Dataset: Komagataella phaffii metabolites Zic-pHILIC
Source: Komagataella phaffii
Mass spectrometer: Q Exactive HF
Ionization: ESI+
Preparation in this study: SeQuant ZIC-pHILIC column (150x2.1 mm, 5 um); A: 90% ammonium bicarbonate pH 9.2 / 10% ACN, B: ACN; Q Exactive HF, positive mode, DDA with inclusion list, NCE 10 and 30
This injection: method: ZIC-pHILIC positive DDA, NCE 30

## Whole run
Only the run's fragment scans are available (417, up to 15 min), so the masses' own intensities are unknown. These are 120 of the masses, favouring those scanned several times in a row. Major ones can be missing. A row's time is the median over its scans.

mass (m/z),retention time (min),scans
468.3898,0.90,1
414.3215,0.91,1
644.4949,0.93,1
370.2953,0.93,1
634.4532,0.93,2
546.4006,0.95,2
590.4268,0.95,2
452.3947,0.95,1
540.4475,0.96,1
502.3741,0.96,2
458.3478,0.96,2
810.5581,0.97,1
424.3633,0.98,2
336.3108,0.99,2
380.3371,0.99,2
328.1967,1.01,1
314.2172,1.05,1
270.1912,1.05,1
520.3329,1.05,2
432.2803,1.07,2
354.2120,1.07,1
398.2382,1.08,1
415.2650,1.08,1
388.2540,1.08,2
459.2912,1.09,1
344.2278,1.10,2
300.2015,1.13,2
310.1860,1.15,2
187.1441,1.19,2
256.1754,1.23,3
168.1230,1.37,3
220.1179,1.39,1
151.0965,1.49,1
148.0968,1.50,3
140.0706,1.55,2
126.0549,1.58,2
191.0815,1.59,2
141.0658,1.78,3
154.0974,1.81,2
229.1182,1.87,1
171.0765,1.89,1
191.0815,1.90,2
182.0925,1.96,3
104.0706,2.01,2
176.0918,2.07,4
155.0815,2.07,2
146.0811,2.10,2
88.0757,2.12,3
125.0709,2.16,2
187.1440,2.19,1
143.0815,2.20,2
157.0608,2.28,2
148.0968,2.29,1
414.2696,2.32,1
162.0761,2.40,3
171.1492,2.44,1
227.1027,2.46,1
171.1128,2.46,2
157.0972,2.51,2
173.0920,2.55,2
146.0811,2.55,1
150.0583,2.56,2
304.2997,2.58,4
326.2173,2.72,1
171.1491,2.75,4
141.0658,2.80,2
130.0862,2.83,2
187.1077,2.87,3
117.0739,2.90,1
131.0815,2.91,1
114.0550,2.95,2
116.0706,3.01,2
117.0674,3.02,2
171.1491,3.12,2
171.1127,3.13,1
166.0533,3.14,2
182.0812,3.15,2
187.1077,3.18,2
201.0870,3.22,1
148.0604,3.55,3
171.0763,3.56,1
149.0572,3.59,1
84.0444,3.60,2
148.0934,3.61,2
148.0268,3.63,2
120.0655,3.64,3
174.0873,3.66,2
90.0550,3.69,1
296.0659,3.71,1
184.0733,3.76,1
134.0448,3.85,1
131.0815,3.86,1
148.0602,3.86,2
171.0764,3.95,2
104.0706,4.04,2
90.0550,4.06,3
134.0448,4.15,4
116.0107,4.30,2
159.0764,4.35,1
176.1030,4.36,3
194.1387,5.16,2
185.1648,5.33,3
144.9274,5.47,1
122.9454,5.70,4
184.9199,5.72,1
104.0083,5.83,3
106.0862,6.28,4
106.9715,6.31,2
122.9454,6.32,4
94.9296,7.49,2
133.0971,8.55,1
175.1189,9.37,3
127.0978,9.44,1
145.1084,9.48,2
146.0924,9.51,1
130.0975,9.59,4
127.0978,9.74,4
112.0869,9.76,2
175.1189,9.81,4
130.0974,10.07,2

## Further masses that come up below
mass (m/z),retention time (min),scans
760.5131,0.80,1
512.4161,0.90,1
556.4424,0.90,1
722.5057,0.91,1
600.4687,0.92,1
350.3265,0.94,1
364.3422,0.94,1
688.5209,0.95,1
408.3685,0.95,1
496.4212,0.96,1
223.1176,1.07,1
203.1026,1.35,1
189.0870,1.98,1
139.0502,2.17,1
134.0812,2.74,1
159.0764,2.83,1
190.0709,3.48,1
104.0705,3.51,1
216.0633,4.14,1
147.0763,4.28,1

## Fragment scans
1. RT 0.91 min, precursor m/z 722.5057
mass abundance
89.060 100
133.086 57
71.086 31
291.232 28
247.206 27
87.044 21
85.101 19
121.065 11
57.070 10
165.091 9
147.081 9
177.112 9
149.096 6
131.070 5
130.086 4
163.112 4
[M+NH4]+ of C37H68O12; a weak lead is CCCCCCCCCc1ccc(OCCOCCOCCOCCOCCOCCOCCOCCOCCOCCOCCO)cc1 or something close to it. Estimated probability 0.53.
Possible structures for C37H68O12 [M+NH4]+ (probability):
- CCCCCCCCCc1ccc(OCCOCCOCCOCCOCCOCCOCCOCCOCCOCCOCCO)cc1 (37%)
- CCCCCCC(C)(C)c1ccc(OCCOCCOCCOCCOCCOCCOCCOCCOCCOCCOCCO)cc1 (11%)
- CCC(C)CCC(CC)c1ccc(OCCOCCOCCOCCOCCOCCOCCOCCOCCOCCOCCO)cc1 (6%)
- none of these (46%)
Fragment ions:
- 291.232 C19H31O2+
- 247.206 C17H27O+
- 177.112 C8H17O4+
- 165.091 C10H13O2+
- 163.112 C11H15O+
- 149.096 C10H13O+
- 147.081 C10H11O+
- 133.086 C6H13O3+
- 131.070 C6H11O3+
- 121.065 C8H9O+
- 89.060 C4H9O2+
- 87.044 C4H7O2+
- 85.101 C6H13+
- 71.086 C5H11+
- 57.070 C4H9+

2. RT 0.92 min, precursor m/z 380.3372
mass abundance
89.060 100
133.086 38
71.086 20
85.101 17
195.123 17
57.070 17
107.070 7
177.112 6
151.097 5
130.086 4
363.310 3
[M+NH4]+ of C20H42O5; probably 3,6,9,12-Tetraoxatetracosan-1-ol, CCCCCCCCCCCCOCCOCCOCCOCCO or a near isomer. Estimated probability 0.81.
Fragment ions:
- 195.123 C8H19O5+
- 151.097 C6H15O4+
- 107.070 C4H11O3+
- 85.101 C6H13+
- 71.086 C5H11+
- 57.070 C4H9+

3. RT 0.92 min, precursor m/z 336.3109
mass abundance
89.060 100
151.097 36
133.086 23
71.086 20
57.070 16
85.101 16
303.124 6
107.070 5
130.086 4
[M+NH4]+ of C18H38O4; a weak lead is Triethylene Glycol Monododecyl Ether, CCCCCCCCCCCCOCCOCCOCCO or something close to it. Estimated probability 0.70.
Fragment ions:
- 151.097 C6H15O4+
- 107.070 C4H11O3+
- 85.101 C6H13+
- 71.086 C5H11+
- 57.070 C4H9+

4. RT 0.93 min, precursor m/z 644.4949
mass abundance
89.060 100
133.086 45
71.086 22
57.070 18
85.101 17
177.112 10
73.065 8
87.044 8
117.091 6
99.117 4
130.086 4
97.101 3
[M+NH4]+ of C32H66O11; a weak lead is CCCCCCCCCCCCOCCOCCOCCOCCOCCOCCOCCOCCOCCOCCO or something close to it. Estimated probability 0.54. Class: Organooxygen compounds.
Fragment ions:
- 177.112 C8H17O4+
- 133.086 C6H13O3+
- 117.091 C6H13O2+
- 99.117 C7H15+
- 89.060 C4H9O2+
- 87.044 C4H7O2+
- 85.101 C6H13+
- 73.065 C4H9O+
- 71.086 C5H11+
- 57.070 C4H9+

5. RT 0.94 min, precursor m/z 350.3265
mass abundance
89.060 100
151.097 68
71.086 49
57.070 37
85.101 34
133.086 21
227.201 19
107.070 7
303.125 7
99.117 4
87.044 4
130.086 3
[M+NH4]+ of C19H40O4; a weak lead is 2-[2-(2-tridecoxyethoxy)ethoxy]ethanol, CCCCCCCCCCCCCOCCOCCOCCO or something close to it. Estimated probability 0.57. Class: Organooxygen compounds.
Fragment ions:
- 151.097 C6H15O4+
- 107.070 C4H11O3+
- 99.117 C7H15+
- 85.101 C6H13+
- 71.086 C5H11+
- 57.070 C4H9+

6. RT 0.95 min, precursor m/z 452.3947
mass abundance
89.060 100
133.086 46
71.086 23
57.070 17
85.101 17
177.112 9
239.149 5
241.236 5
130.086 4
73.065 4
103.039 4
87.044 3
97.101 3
[M+NH4]+ of C24H50O6; a weak lead is CCCCCCCCCCCCCCOCCOCCOCCOCCOCCO or something close to it. Estimated probability 0.54.
Fragment ions:
- 239.149 C10H23O6+
- 85.101 C6H13+
- 71.086 C5H11+
- 57.070 C4H9+

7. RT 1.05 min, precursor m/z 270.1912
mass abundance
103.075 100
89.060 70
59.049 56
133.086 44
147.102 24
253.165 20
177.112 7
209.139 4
[M+NH4]+ of C11H24O6: 2,5,8,11,14-Pentaoxahexadecan-16-ol, COCCOCCOCCOCCOCCO. Estimated probability 0.93. Class: Organooxygen compounds.
Possible structures for C11H24O6 [M+NH4]+ (probability):
- 2,5,8,11,14-Pentaoxahexadecan-16-ol, COCCOCCOCCOCCOCCO (93%)
- none of these (7%)
Fragment ions:
- 253.165 C11H25O6+ loss of NH3
- 177.112 C8H17O4+
- 147.102 C7H15O3+ from *CCOCCOCCOC
- 133.086 C6H13O3+
- 103.075 C5H11O2+ from *CCOCCOC
- 89.060 C4H9O2+
- 59.049 C3H7O+

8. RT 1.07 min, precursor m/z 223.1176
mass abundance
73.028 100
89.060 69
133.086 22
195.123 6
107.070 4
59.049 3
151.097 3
[M+H]+ of C9H18O6, probably 2-[2-[2-(2-hydroxyethoxy)ethoxy]ethoxy]ethyl formate, O=COCCOCCOCCOCCO. Estimated probability 0.76.
Possible structures for C9H18O6 [M+H]+ (probability):
- 2-[2-[2-(2-hydroxyethoxy)ethoxy]ethoxy]ethyl formate, O=COCCOCCOCCOCCO (76%)
- none of these (24%)
Fragment ions:
- 195.123 C8H19O5+ loss of CO
- 133.086 C6H13O3+ from *CCOCCOCCO
- 107.070 C4H11O3+
- 89.060 C4H9O2+ from *CCOCCO
- 73.028 C3H5O2+

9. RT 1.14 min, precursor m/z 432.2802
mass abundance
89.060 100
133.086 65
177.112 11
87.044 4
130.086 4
[M+NH4]+ of C18H38O10, probably Nonaethylene glycol, OCCOCCOCCOCCOCCOCCOCCOCCOCCO. Estimated probability 0.88.
Possible structures for C18H38O10 [M+NH4]+ (probability):
- Nonaethylene glycol, OCCOCCOCCOCCOCCOCCOCCOCCOCCO (88%)
- none of these (12%)
Fragment ions:
- 177.112 C8H17O4+ from *CCOCCOCCOCCO
- 133.086 C6H13O3+ from *CCOCCOCCO
- 89.060 C4H9O2+ from *CCOCCO
- 87.044 C4H7O2+

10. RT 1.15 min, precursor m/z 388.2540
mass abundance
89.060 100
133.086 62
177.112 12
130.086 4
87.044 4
[M+NH4]+ of C16H34O9: Octaethylene glycol, OCCOCCOCCOCCOCCOCCOCCOCCO. Estimated probability 0.91. Class: Organooxygen compounds.
Possible structures for C16H34O9 [M+NH4]+ (probability):
- Octaethylene glycol, OCCOCCOCCOCCOCCOCCOCCOCCO (91%)
- none of these (9%)
Fragment ions:
- 177.112 C8H17O4+ from *CCOCCOCCOCCO
- 133.086 C6H13O3+ from *CCOCCOCCO
- 89.060 C4H9O2+ from *CCOCCO

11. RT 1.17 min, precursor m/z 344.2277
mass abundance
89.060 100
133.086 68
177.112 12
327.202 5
[M+NH4]+ of C14H30O8: heptaethylene glycol, OCCOCCOCCOCCOCCOCCOCCO. Estimated probability 0.96.
Possible structures for C14H30O8 [M+NH4]+ (probability):
- heptaethylene glycol, OCCOCCOCCOCCOCCOCCOCCO (96%)
- none of these (4%)
Fragment ions:
- 327.202 C14H31O8+ loss of NH3
- 177.112 C8H17O4+ from *CCOCCOCCOCCO
- 133.086 C6H13O3+ from *CCOCCOCCO
- 89.060 C4H9O2+ from *CCOCCO

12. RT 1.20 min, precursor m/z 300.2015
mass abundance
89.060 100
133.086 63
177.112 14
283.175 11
[M+NH4]+ of C12H26O7: Hexaethylene glycol, OCCOCCOCCOCCOCCOCCO. Estimated probability 0.94.
Possible structures for C12H26O7 [M+NH4]+ (probability):
- Hexaethylene glycol, OCCOCCOCCOCCOCCOCCO (94%)
- none of these (6%)
Fragment ions:
- 283.175 C12H27O7+ loss of NH3
- 133.086 C6H13O3+ from *CCOCCOCCO
- 89.060 C4H9O2+ from *CCOCCO

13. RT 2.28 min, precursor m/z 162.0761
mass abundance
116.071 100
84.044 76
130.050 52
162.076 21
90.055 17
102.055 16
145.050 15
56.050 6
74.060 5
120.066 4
Glutamic acid gamma methyl ester, C6H11NO4, [M+H]+, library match (level 2). SMILES COC(=O)CCC(N)C(=O)O A positional isomer or stereoisomer could give the same spectrum.
Fragment ions:
- 162.076 C6H12NO4+ (precursor)
- 145.050 C6H9O4+ loss of NH3
- 130.050 C5H8NO3+ loss of CH4O
- 116.071 C5H10NO2+ loss of CH2O2
- 102.055 C4H8NO2+ from *CCC(N)C(=O)O
- 84.044 C4H6NO+ loss of C2H6O3
- 56.050 C3H6N+

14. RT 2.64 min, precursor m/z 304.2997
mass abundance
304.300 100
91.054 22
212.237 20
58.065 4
Benzododecinium, CCCCCCCCCCCC[N+](C)(C)Cc1ccccc1 or a close isomer (C21H38N, [M]+). Estimated probability 0.97.
Fragment ions:
- 304.300 C21H38N+ (precursor)
- 212.237 C14H30N+ loss of C7H8
- 91.054 C7H7+
- 58.065 C3H8N+

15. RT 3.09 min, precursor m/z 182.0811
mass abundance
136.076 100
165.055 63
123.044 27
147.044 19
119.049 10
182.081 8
Neutral formula C9H11NO3 ([M+H]+); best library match Tyrosine, SMILES c1cc(CC(N)C(=O)O)ccc1O.
Fragment ions:
- 182.081 C9H12NO3+ (precursor)
- 165.055 C9H9O3+ loss of NH3
- 147.044 C9H7O2+ loss of H2O + NH3
- 136.076 C8H10NO+ loss of CH2O2
- 123.044 C7H7O2+ loss of C2H5NO
- 119.049 C8H7O+ loss of CH5NO2

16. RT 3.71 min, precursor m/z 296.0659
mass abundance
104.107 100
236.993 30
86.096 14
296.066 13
[M+K]+ of C8H20NO6P: Glycero-3-phosphocholine, C[N+](C)(C)CCOP(=O)([O-])OCC(O)CO. Estimated probability 0.95.
Possible structures for C8H20NO6P [M+K]+ (probability):
- Glycero-3-phosphocholine, C[N+](C)(C)CCOP(=O)([O-])OCC(O)CO (95%)
- none of these (5%)
Fragment ions:
- 296.066 C8H20KNO6P+ (precursor)
- 236.993 C5H11KO6P+ from *CCOP(=O)([O-])OCC(O)CO
- 104.107 C5H14NO+ choline
- 86.096 C5H12N+

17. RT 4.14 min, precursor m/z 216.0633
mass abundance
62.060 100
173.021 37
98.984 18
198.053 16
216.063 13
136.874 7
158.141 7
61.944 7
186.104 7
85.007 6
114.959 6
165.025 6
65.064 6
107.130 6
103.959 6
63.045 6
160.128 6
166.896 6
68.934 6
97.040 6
Tentatively glycerol-3-phosphoethanolamine, NCCOP(=O)(O)OCC(O)CO (C5H14NO6P, [M+H]+). This spectrum alone may not be enough to confirm it. Estimated probability 0.60.
Possible structures for C5H14NO6P [M+H]+ (probability):
- glycerol-3-phosphoethanolamine, NCCOP(=O)(O)OCC(O)CO (60%)
- none of these (40%)
Fragment ions:
- 216.063 C5H15NO6P+ (precursor)
- 198.053 C5H13NO5P+ loss of H2O
- 173.021 C3H10O6P+ loss of C2H5N
- 98.984 H4O4P+
- 62.060 C2H8NO+

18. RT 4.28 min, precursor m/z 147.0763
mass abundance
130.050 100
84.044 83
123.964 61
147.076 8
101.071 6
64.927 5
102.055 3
[M+H]+ of Glutamine (C5H10N2O3); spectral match. N=C(O)CCC(N)C(=O)O Isomers are not excluded.
Fragment ions:
- 147.076 C5H11N2O3+ (precursor)
- 130.050 C5H8NO3+ loss of NH3
- 102.055 C4H8NO2+ loss of CH3NO
- 101.071 C4H9N2O+ loss of CH2O2
- 84.044 C4H6NO+ loss of CH5NO2

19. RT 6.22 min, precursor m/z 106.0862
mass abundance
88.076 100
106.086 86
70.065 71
[M+H]+ of C4H11NO2: Diethanolamine, OCCNCCO. Estimated probability 0.95.
Possible structures for C4H11NO2 [M+H]+ (probability):
- Diethanolamine, OCCNCCO (95%)
- none of these (5%)
Fragment ions:
- 106.086 C4H12NO2+ (precursor)
- 88.076 C4H10NO+ loss of H2O
- 70.065 C4H8N+ loss of 2 H2O

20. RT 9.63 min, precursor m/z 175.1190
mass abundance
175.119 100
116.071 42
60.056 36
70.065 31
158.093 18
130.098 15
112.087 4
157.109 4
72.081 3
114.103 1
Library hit: Arginine; C6H14N4O2; [M+H]+; N=C(N)NCCCC(N)C(=O)O.
Fragment ions:
- 175.119 C6H15N4O2+ (precursor)
- 158.093 C6H12N3O2+ loss of NH3
- 157.109 C6H13N4O+ loss of H2O
- 130.098 C5H12N3O+ loss of CH3NO
- 116.071 C5H10NO2+ from *CCCC(N)C(=O)O
- 114.103 C5H12N3+ loss of CH3NO2
- 112.087 C5H10N3+ loss of CH5NO2
- 72.081 C4H10N+
- 70.065 C4H8N+

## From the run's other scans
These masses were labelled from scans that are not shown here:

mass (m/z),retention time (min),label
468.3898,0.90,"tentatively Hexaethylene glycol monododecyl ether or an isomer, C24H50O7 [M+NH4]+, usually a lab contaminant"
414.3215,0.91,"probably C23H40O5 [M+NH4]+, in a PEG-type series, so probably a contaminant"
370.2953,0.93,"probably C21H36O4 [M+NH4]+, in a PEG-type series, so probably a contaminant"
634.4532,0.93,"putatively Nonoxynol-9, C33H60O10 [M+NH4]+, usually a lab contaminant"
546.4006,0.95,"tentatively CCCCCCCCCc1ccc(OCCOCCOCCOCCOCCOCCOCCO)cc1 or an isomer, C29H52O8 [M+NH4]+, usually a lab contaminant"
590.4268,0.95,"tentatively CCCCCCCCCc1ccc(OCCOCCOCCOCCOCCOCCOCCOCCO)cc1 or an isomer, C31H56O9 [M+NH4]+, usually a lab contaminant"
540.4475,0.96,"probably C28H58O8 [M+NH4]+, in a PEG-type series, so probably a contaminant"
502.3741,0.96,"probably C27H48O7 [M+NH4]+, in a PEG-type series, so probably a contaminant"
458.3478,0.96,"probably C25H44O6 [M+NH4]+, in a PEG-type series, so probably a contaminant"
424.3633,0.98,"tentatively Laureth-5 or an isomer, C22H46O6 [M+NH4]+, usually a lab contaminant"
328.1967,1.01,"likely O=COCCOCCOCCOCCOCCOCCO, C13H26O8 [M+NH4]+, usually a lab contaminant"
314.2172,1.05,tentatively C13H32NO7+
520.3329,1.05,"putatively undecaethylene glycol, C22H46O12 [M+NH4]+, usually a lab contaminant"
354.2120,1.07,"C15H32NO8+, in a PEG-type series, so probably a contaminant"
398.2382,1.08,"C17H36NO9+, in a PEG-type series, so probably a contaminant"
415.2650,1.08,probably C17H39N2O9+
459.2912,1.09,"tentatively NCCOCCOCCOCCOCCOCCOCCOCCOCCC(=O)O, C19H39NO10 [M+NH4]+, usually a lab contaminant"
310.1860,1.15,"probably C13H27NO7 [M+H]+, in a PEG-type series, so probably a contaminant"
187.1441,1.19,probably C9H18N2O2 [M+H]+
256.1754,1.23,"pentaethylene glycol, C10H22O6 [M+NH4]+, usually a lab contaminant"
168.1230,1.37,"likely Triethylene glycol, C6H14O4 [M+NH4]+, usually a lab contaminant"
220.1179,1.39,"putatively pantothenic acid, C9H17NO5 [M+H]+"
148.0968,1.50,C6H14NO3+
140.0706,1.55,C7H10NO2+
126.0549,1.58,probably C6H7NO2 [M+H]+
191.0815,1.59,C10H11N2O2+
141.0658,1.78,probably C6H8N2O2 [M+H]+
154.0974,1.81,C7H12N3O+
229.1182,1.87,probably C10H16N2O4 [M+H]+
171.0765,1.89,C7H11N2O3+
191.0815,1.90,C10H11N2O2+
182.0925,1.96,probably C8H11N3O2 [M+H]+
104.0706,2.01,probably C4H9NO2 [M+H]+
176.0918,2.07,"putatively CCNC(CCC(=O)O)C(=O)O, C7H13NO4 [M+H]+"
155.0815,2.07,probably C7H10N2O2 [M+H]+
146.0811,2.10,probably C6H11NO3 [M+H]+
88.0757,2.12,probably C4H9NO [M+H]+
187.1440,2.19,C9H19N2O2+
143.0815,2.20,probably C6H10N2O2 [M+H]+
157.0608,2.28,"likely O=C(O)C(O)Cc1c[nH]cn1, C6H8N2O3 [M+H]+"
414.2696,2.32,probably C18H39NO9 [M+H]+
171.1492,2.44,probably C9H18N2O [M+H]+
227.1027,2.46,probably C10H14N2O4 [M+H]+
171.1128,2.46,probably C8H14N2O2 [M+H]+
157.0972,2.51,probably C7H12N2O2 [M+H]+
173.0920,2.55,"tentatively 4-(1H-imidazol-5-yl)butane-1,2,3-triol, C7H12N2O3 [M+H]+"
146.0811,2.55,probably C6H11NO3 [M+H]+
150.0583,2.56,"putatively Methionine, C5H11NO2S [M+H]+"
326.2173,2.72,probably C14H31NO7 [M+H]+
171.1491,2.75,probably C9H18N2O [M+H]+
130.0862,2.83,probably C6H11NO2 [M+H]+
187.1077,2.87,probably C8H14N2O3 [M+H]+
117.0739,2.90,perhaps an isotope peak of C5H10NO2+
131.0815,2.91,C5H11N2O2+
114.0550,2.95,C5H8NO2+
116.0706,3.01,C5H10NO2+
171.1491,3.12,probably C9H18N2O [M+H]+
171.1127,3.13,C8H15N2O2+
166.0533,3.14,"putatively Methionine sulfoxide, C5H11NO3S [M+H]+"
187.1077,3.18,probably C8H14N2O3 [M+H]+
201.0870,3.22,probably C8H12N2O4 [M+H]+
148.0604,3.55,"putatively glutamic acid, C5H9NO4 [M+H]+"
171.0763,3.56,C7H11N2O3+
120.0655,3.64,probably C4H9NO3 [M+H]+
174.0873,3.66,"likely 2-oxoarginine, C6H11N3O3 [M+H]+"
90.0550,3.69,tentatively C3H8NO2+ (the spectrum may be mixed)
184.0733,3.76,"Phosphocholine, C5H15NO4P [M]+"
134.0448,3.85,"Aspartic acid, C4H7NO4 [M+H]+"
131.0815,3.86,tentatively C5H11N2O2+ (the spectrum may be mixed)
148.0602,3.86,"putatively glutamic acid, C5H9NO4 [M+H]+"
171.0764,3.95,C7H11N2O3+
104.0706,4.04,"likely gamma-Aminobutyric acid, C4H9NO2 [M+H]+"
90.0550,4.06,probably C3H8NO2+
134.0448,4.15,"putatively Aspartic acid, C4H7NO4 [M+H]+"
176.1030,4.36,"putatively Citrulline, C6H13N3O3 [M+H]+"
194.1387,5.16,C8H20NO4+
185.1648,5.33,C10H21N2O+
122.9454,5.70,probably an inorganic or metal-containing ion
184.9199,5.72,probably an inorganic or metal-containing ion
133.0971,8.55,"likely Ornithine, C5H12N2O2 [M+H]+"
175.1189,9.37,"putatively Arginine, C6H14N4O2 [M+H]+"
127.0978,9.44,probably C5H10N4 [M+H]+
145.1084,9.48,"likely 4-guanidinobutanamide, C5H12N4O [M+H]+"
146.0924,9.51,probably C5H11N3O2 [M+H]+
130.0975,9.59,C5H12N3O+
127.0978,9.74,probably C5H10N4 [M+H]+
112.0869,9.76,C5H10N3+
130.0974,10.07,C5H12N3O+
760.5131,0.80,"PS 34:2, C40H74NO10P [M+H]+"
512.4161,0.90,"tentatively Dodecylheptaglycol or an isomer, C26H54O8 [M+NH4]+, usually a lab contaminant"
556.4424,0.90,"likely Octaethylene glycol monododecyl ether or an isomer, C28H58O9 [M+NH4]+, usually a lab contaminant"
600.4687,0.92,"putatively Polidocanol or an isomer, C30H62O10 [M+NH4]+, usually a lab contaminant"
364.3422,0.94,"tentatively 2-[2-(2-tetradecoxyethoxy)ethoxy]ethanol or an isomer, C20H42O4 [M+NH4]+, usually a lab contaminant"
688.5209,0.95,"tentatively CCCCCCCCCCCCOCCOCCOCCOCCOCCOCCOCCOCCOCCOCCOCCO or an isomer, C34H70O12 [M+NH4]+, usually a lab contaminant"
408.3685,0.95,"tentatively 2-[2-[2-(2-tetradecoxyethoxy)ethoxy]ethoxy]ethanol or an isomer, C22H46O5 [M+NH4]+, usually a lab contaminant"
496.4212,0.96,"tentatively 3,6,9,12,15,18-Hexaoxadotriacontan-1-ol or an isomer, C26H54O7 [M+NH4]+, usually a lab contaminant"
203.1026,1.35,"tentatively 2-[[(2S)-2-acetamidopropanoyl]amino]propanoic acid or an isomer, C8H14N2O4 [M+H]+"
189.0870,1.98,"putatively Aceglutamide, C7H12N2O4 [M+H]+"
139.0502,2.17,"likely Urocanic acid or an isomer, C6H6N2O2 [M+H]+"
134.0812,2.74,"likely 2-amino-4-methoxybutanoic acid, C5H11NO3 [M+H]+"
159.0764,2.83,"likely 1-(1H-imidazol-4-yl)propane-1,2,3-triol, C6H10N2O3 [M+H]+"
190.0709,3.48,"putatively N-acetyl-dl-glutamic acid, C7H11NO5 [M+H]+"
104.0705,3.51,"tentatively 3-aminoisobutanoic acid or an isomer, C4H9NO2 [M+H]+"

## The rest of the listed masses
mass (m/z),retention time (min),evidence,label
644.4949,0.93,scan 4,"tentatively CCCCCCCCCCCCOCCOCCOCCOCCOCCOCCOCCOCCOCCOCCO or an isomer, C32H66O11 [M+NH4]+, usually a lab contaminant"
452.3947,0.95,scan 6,"tentatively CCCCCCCCCCCCCCOCCOCCOCCOCCOCCO or an isomer, C24H50O6 [M+NH4]+, usually a lab contaminant"
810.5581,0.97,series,"probably an ethoxylated polymer, one of a series with steps of C2H4O"
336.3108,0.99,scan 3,"tentatively Triethylene Glycol Monododecyl Ether or an isomer, C18H38O4 [M+NH4]+, usually a lab contaminant"
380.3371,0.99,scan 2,"likely 3,6,9,12-Tetraoxatetracosan-1-ol or an isomer, C20H42O5 [M+NH4]+, usually a lab contaminant"
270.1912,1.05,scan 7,"2,5,8,11,14-Pentaoxahexadecan-16-ol, C11H24O6 [M+NH4]+, usually a lab contaminant"
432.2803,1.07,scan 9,"likely Nonaethylene glycol, C18H38O10 [M+NH4]+, usually a lab contaminant"
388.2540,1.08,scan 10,"Octaethylene glycol, C16H34O9 [M+NH4]+, usually a lab contaminant"
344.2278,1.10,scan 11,"heptaethylene glycol, C14H30O8 [M+NH4]+, usually a lab contaminant"
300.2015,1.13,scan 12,"Hexaethylene glycol, C12H26O7 [M+NH4]+, usually a lab contaminant"
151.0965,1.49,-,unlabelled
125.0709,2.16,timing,probably [M+H-H2O]+ of the molecule that gives 143.0815 (C6H10N2O2)
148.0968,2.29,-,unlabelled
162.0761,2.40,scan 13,"putatively Glutamic acid gamma methyl ester, C6H11NO4 [M+H]+"
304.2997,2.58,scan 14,"Benzododecinium or an isomer, C21H38N [M]+, usually a lab contaminant"
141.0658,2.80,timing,"probably [M+H-H2O]+ of the molecule that gives 159.0764 (likely 1-(1H-imidazol-4-yl)propane-1,2,3-triol)"
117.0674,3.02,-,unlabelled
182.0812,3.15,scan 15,"putatively Tyrosine, C9H11NO3 [M+H]+"
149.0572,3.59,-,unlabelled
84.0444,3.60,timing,probably [M+H-2H2O]+ of the molecule that gives 120.0655 (C4H9NO3)
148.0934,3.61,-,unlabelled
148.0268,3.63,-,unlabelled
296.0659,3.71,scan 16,"Glycero-3-phosphocholine, C8H20NO6P [M+K]+"
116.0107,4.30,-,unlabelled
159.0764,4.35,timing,probably [M+H-NH3]+ of the molecule that gives 176.1030 (putatively Citrulline)
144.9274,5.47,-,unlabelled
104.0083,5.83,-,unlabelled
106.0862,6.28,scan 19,"Diethanolamine, C4H11NO2 [M+H]+, usually a lab contaminant"
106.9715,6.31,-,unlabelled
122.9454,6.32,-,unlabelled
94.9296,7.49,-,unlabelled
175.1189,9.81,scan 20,"putatively Arginine, C6H14N4O2 [M+H]+"
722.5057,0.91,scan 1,"tentatively CCCCCCCCCc1ccc(OCCOCCOCCOCCOCCOCCOCCOCCOCCOCCOCCO)cc1 or an isomer, C37H68O12 [M+NH4]+, usually a lab contaminant"
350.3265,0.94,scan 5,"tentatively 2-[2-(2-tridecoxyethoxy)ethoxy]ethanol or an isomer, C19H40O4 [M+NH4]+, usually a lab contaminant"
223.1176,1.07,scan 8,"likely 2-[2-[2-(2-hydroxyethoxy)ethoxy]ethoxy]ethyl formate, C9H18O6 [M+H]+, usually a lab contaminant"
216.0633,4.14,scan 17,"tentatively glycerol-3-phosphoethanolamine, C5H14NO6P [M+H]+"
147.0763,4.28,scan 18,"putatively Glutamine, C5H10N2O3 [M+H]+"

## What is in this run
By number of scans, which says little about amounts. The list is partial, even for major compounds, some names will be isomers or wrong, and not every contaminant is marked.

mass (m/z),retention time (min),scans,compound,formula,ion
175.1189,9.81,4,putatively Arginine,C6H14N4O2,[M+H]+
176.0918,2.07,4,putatively CCNC(CCC(=O)O)C(=O)O,C7H13NO4,[M+H]+
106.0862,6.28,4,"Diethanolamine, usually a lab contaminant",C4H11NO2,[M+H]+
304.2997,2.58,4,"Benzododecinium or an isomer, usually a lab contaminant",C21H38N,[M]+
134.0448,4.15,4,putatively Aspartic acid,C4H7NO4,[M+H]+
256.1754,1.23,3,"pentaethylene glycol, usually a lab contaminant",C10H22O6,[M+NH4]+
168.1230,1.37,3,"likely Triethylene glycol, usually a lab contaminant",C6H14O4,[M+NH4]+
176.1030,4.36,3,putatively Citrulline,C6H13N3O3,[M+H]+
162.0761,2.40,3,putatively Glutamic acid gamma methyl ester,C6H11NO4,[M+H]+
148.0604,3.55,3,putatively glutamic acid,C5H9NO4,[M+H]+
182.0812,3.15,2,putatively Tyrosine,C9H11NO3,[M+H]+
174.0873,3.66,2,likely 2-oxoarginine,C6H11N3O3,[M+H]+
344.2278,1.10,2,"heptaethylene glycol, usually a lab contaminant",C14H30O8,[M+NH4]+
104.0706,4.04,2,likely gamma-Aminobutyric acid,C4H9NO2,[M+H]+
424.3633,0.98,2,"tentatively Laureth-5 or an isomer, usually a lab contaminant",C22H46O6,[M+NH4]+
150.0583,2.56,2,putatively Methionine,C5H11NO2S,[M+H]+
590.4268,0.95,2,"tentatively CCCCCCCCCc1ccc(OCCOCCOCCOCCOCCOCCOCCOCCO)cc1 or an isomer, usually a lab contaminant",C31H56O9,[M+NH4]+
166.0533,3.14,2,putatively Methionine sulfoxide,C5H11NO3S,[M+H]+
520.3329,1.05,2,"putatively undecaethylene glycol, usually a lab contaminant",C22H46O12,[M+NH4]+
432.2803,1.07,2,"likely Nonaethylene glycol, usually a lab contaminant",C18H38O10,[M+NH4]+
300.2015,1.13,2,"Hexaethylene glycol, usually a lab contaminant",C12H26O7,[M+NH4]+
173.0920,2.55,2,"tentatively 4-(1H-imidazol-5-yl)butane-1,2,3-triol",C7H12N2O3,[M+H]+
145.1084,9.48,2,likely 4-guanidinobutanamide,C5H12N4O,[M+H]+
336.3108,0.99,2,"tentatively Triethylene Glycol Monododecyl Ether or an isomer, usually a lab contaminant",C18H38O4,[M+NH4]+
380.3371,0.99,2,"likely 3,6,9,12-Tetraoxatetracosan-1-ol or an isomer, usually a lab contaminant",C20H42O5,[M+NH4]+
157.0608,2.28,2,likely O=C(O)C(O)Cc1c[nH]cn1,C6H8N2O3,[M+H]+
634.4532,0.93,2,"putatively Nonoxynol-9, usually a lab contaminant",C33H60O10,[M+NH4]+
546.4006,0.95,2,"tentatively CCCCCCCCCc1ccc(OCCOCCOCCOCCOCCOCCOCCO)cc1 or an isomer, usually a lab contaminant",C29H52O8,[M+NH4]+
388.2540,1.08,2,"Octaethylene glycol, usually a lab contaminant",C16H34O9,[M+NH4]+
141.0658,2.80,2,"likely 1-(1H-imidazol-4-yl)propane-1,2,3-triol",C6H10N2O3,probably [M+H-H2O]+
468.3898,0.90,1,"tentatively Hexaethylene glycol monododecyl ether or an isomer, usually a lab contaminant",C24H50O7,[M+NH4]+
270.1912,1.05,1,"2,5,8,11,14-Pentaoxahexadecan-16-ol, usually a lab contaminant",C11H24O6,[M+NH4]+
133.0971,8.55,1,likely Ornithine,C5H12N2O2,[M+H]+
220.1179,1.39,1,putatively pantothenic acid,C9H17NO5,[M+H]+
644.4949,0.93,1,"tentatively CCCCCCCCCCCCOCCOCCOCCOCCOCCOCCOCCOCCOCCOCCO or an isomer, usually a lab contaminant",C32H66O11,[M+NH4]+
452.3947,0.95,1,"tentatively CCCCCCCCCCCCCCOCCOCCOCCOCCOCCO or an isomer, usually a lab contaminant",C24H50O6,[M+NH4]+
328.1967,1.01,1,"likely O=COCCOCCOCCOCCOCCOCCO, usually a lab contaminant",C13H26O8,[M+NH4]+
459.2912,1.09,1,"tentatively NCCOCCOCCOCCOCCOCCOCCOCCOCCC(=O)O, usually a lab contaminant",C19H39NO10,[M+NH4]+
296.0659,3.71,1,Glycero-3-phosphocholine,C8H20NO6P,[M+K]+
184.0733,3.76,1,Phosphocholine,C5H15NO4P,[M]+
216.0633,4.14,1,tentatively glycerol-3-phosphoethanolamine,C5H14NO6P,[M+H]+
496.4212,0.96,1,"tentatively 3,6,9,12,15,18-Hexaoxadotriacontan-1-ol or an isomer, usually a lab contaminant",C26H54O7,[M+NH4]+
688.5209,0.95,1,"tentatively CCCCCCCCCCCCOCCOCCOCCOCCOCCOCCOCCOCCOCCOCCOCCO or an isomer, usually a lab contaminant",C34H70O12,[M+NH4]+
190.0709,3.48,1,putatively N-acetyl-dl-glutamic acid,C7H11NO5,[M+H]+
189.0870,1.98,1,putatively Aceglutamide,C7H12N2O4,[M+H]+
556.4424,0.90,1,"likely Octaethylene glycol monododecyl ether or an isomer, usually a lab contaminant",C28H58O9,[M+NH4]+
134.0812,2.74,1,likely 2-amino-4-methoxybutanoic acid,C5H11NO3,[M+H]+
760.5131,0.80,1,PS 34:2,C40H74NO10P,[M+H]+
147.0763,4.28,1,putatively Glutamine,C5H10N2O3,[M+H]+
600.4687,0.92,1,"putatively Polidocanol or an isomer, usually a lab contaminant",C30H62O10,[M+NH4]+
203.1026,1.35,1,tentatively 2-[[(2S)-2-acetamidopropanoyl]amino]propanoic acid or an isomer,C8H14N2O4,[M+H]+
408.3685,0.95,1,"tentatively 2-[2-[2-(2-tetradecoxyethoxy)ethoxy]ethoxy]ethanol or an isomer, usually a lab contaminant",C22H46O5,[M+NH4]+
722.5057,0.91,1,"tentatively CCCCCCCCCc1ccc(OCCOCCOCCOCCOCCOCCOCCOCCOCCOCCOCCO)cc1 or an isomer, usually a lab contaminant",C37H68O12,[M+NH4]+
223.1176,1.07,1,"likely 2-[2-[2-(2-hydroxyethoxy)ethoxy]ethoxy]ethyl formate, usually a lab contaminant",C9H18O6,[M+H]+
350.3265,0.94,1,"tentatively 2-[2-(2-tridecoxyethoxy)ethoxy]ethanol or an isomer, usually a lab contaminant",C19H40O4,[M+NH4]+
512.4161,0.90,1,"tentatively Dodecylheptaglycol or an isomer, usually a lab contaminant",C26H54O8,[M+NH4]+
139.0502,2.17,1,likely Urocanic acid or an isomer,C6H6N2O2,[M+H]+
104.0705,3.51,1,tentatively 3-aminoisobutanoic acid or an isomer,C4H9NO2,[M+H]+
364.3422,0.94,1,"tentatively 2-[2-(2-tetradecoxyethoxy)ethoxy]ethanol or an isomer, usually a lab contaminant",C20H42O4,[M+NH4]+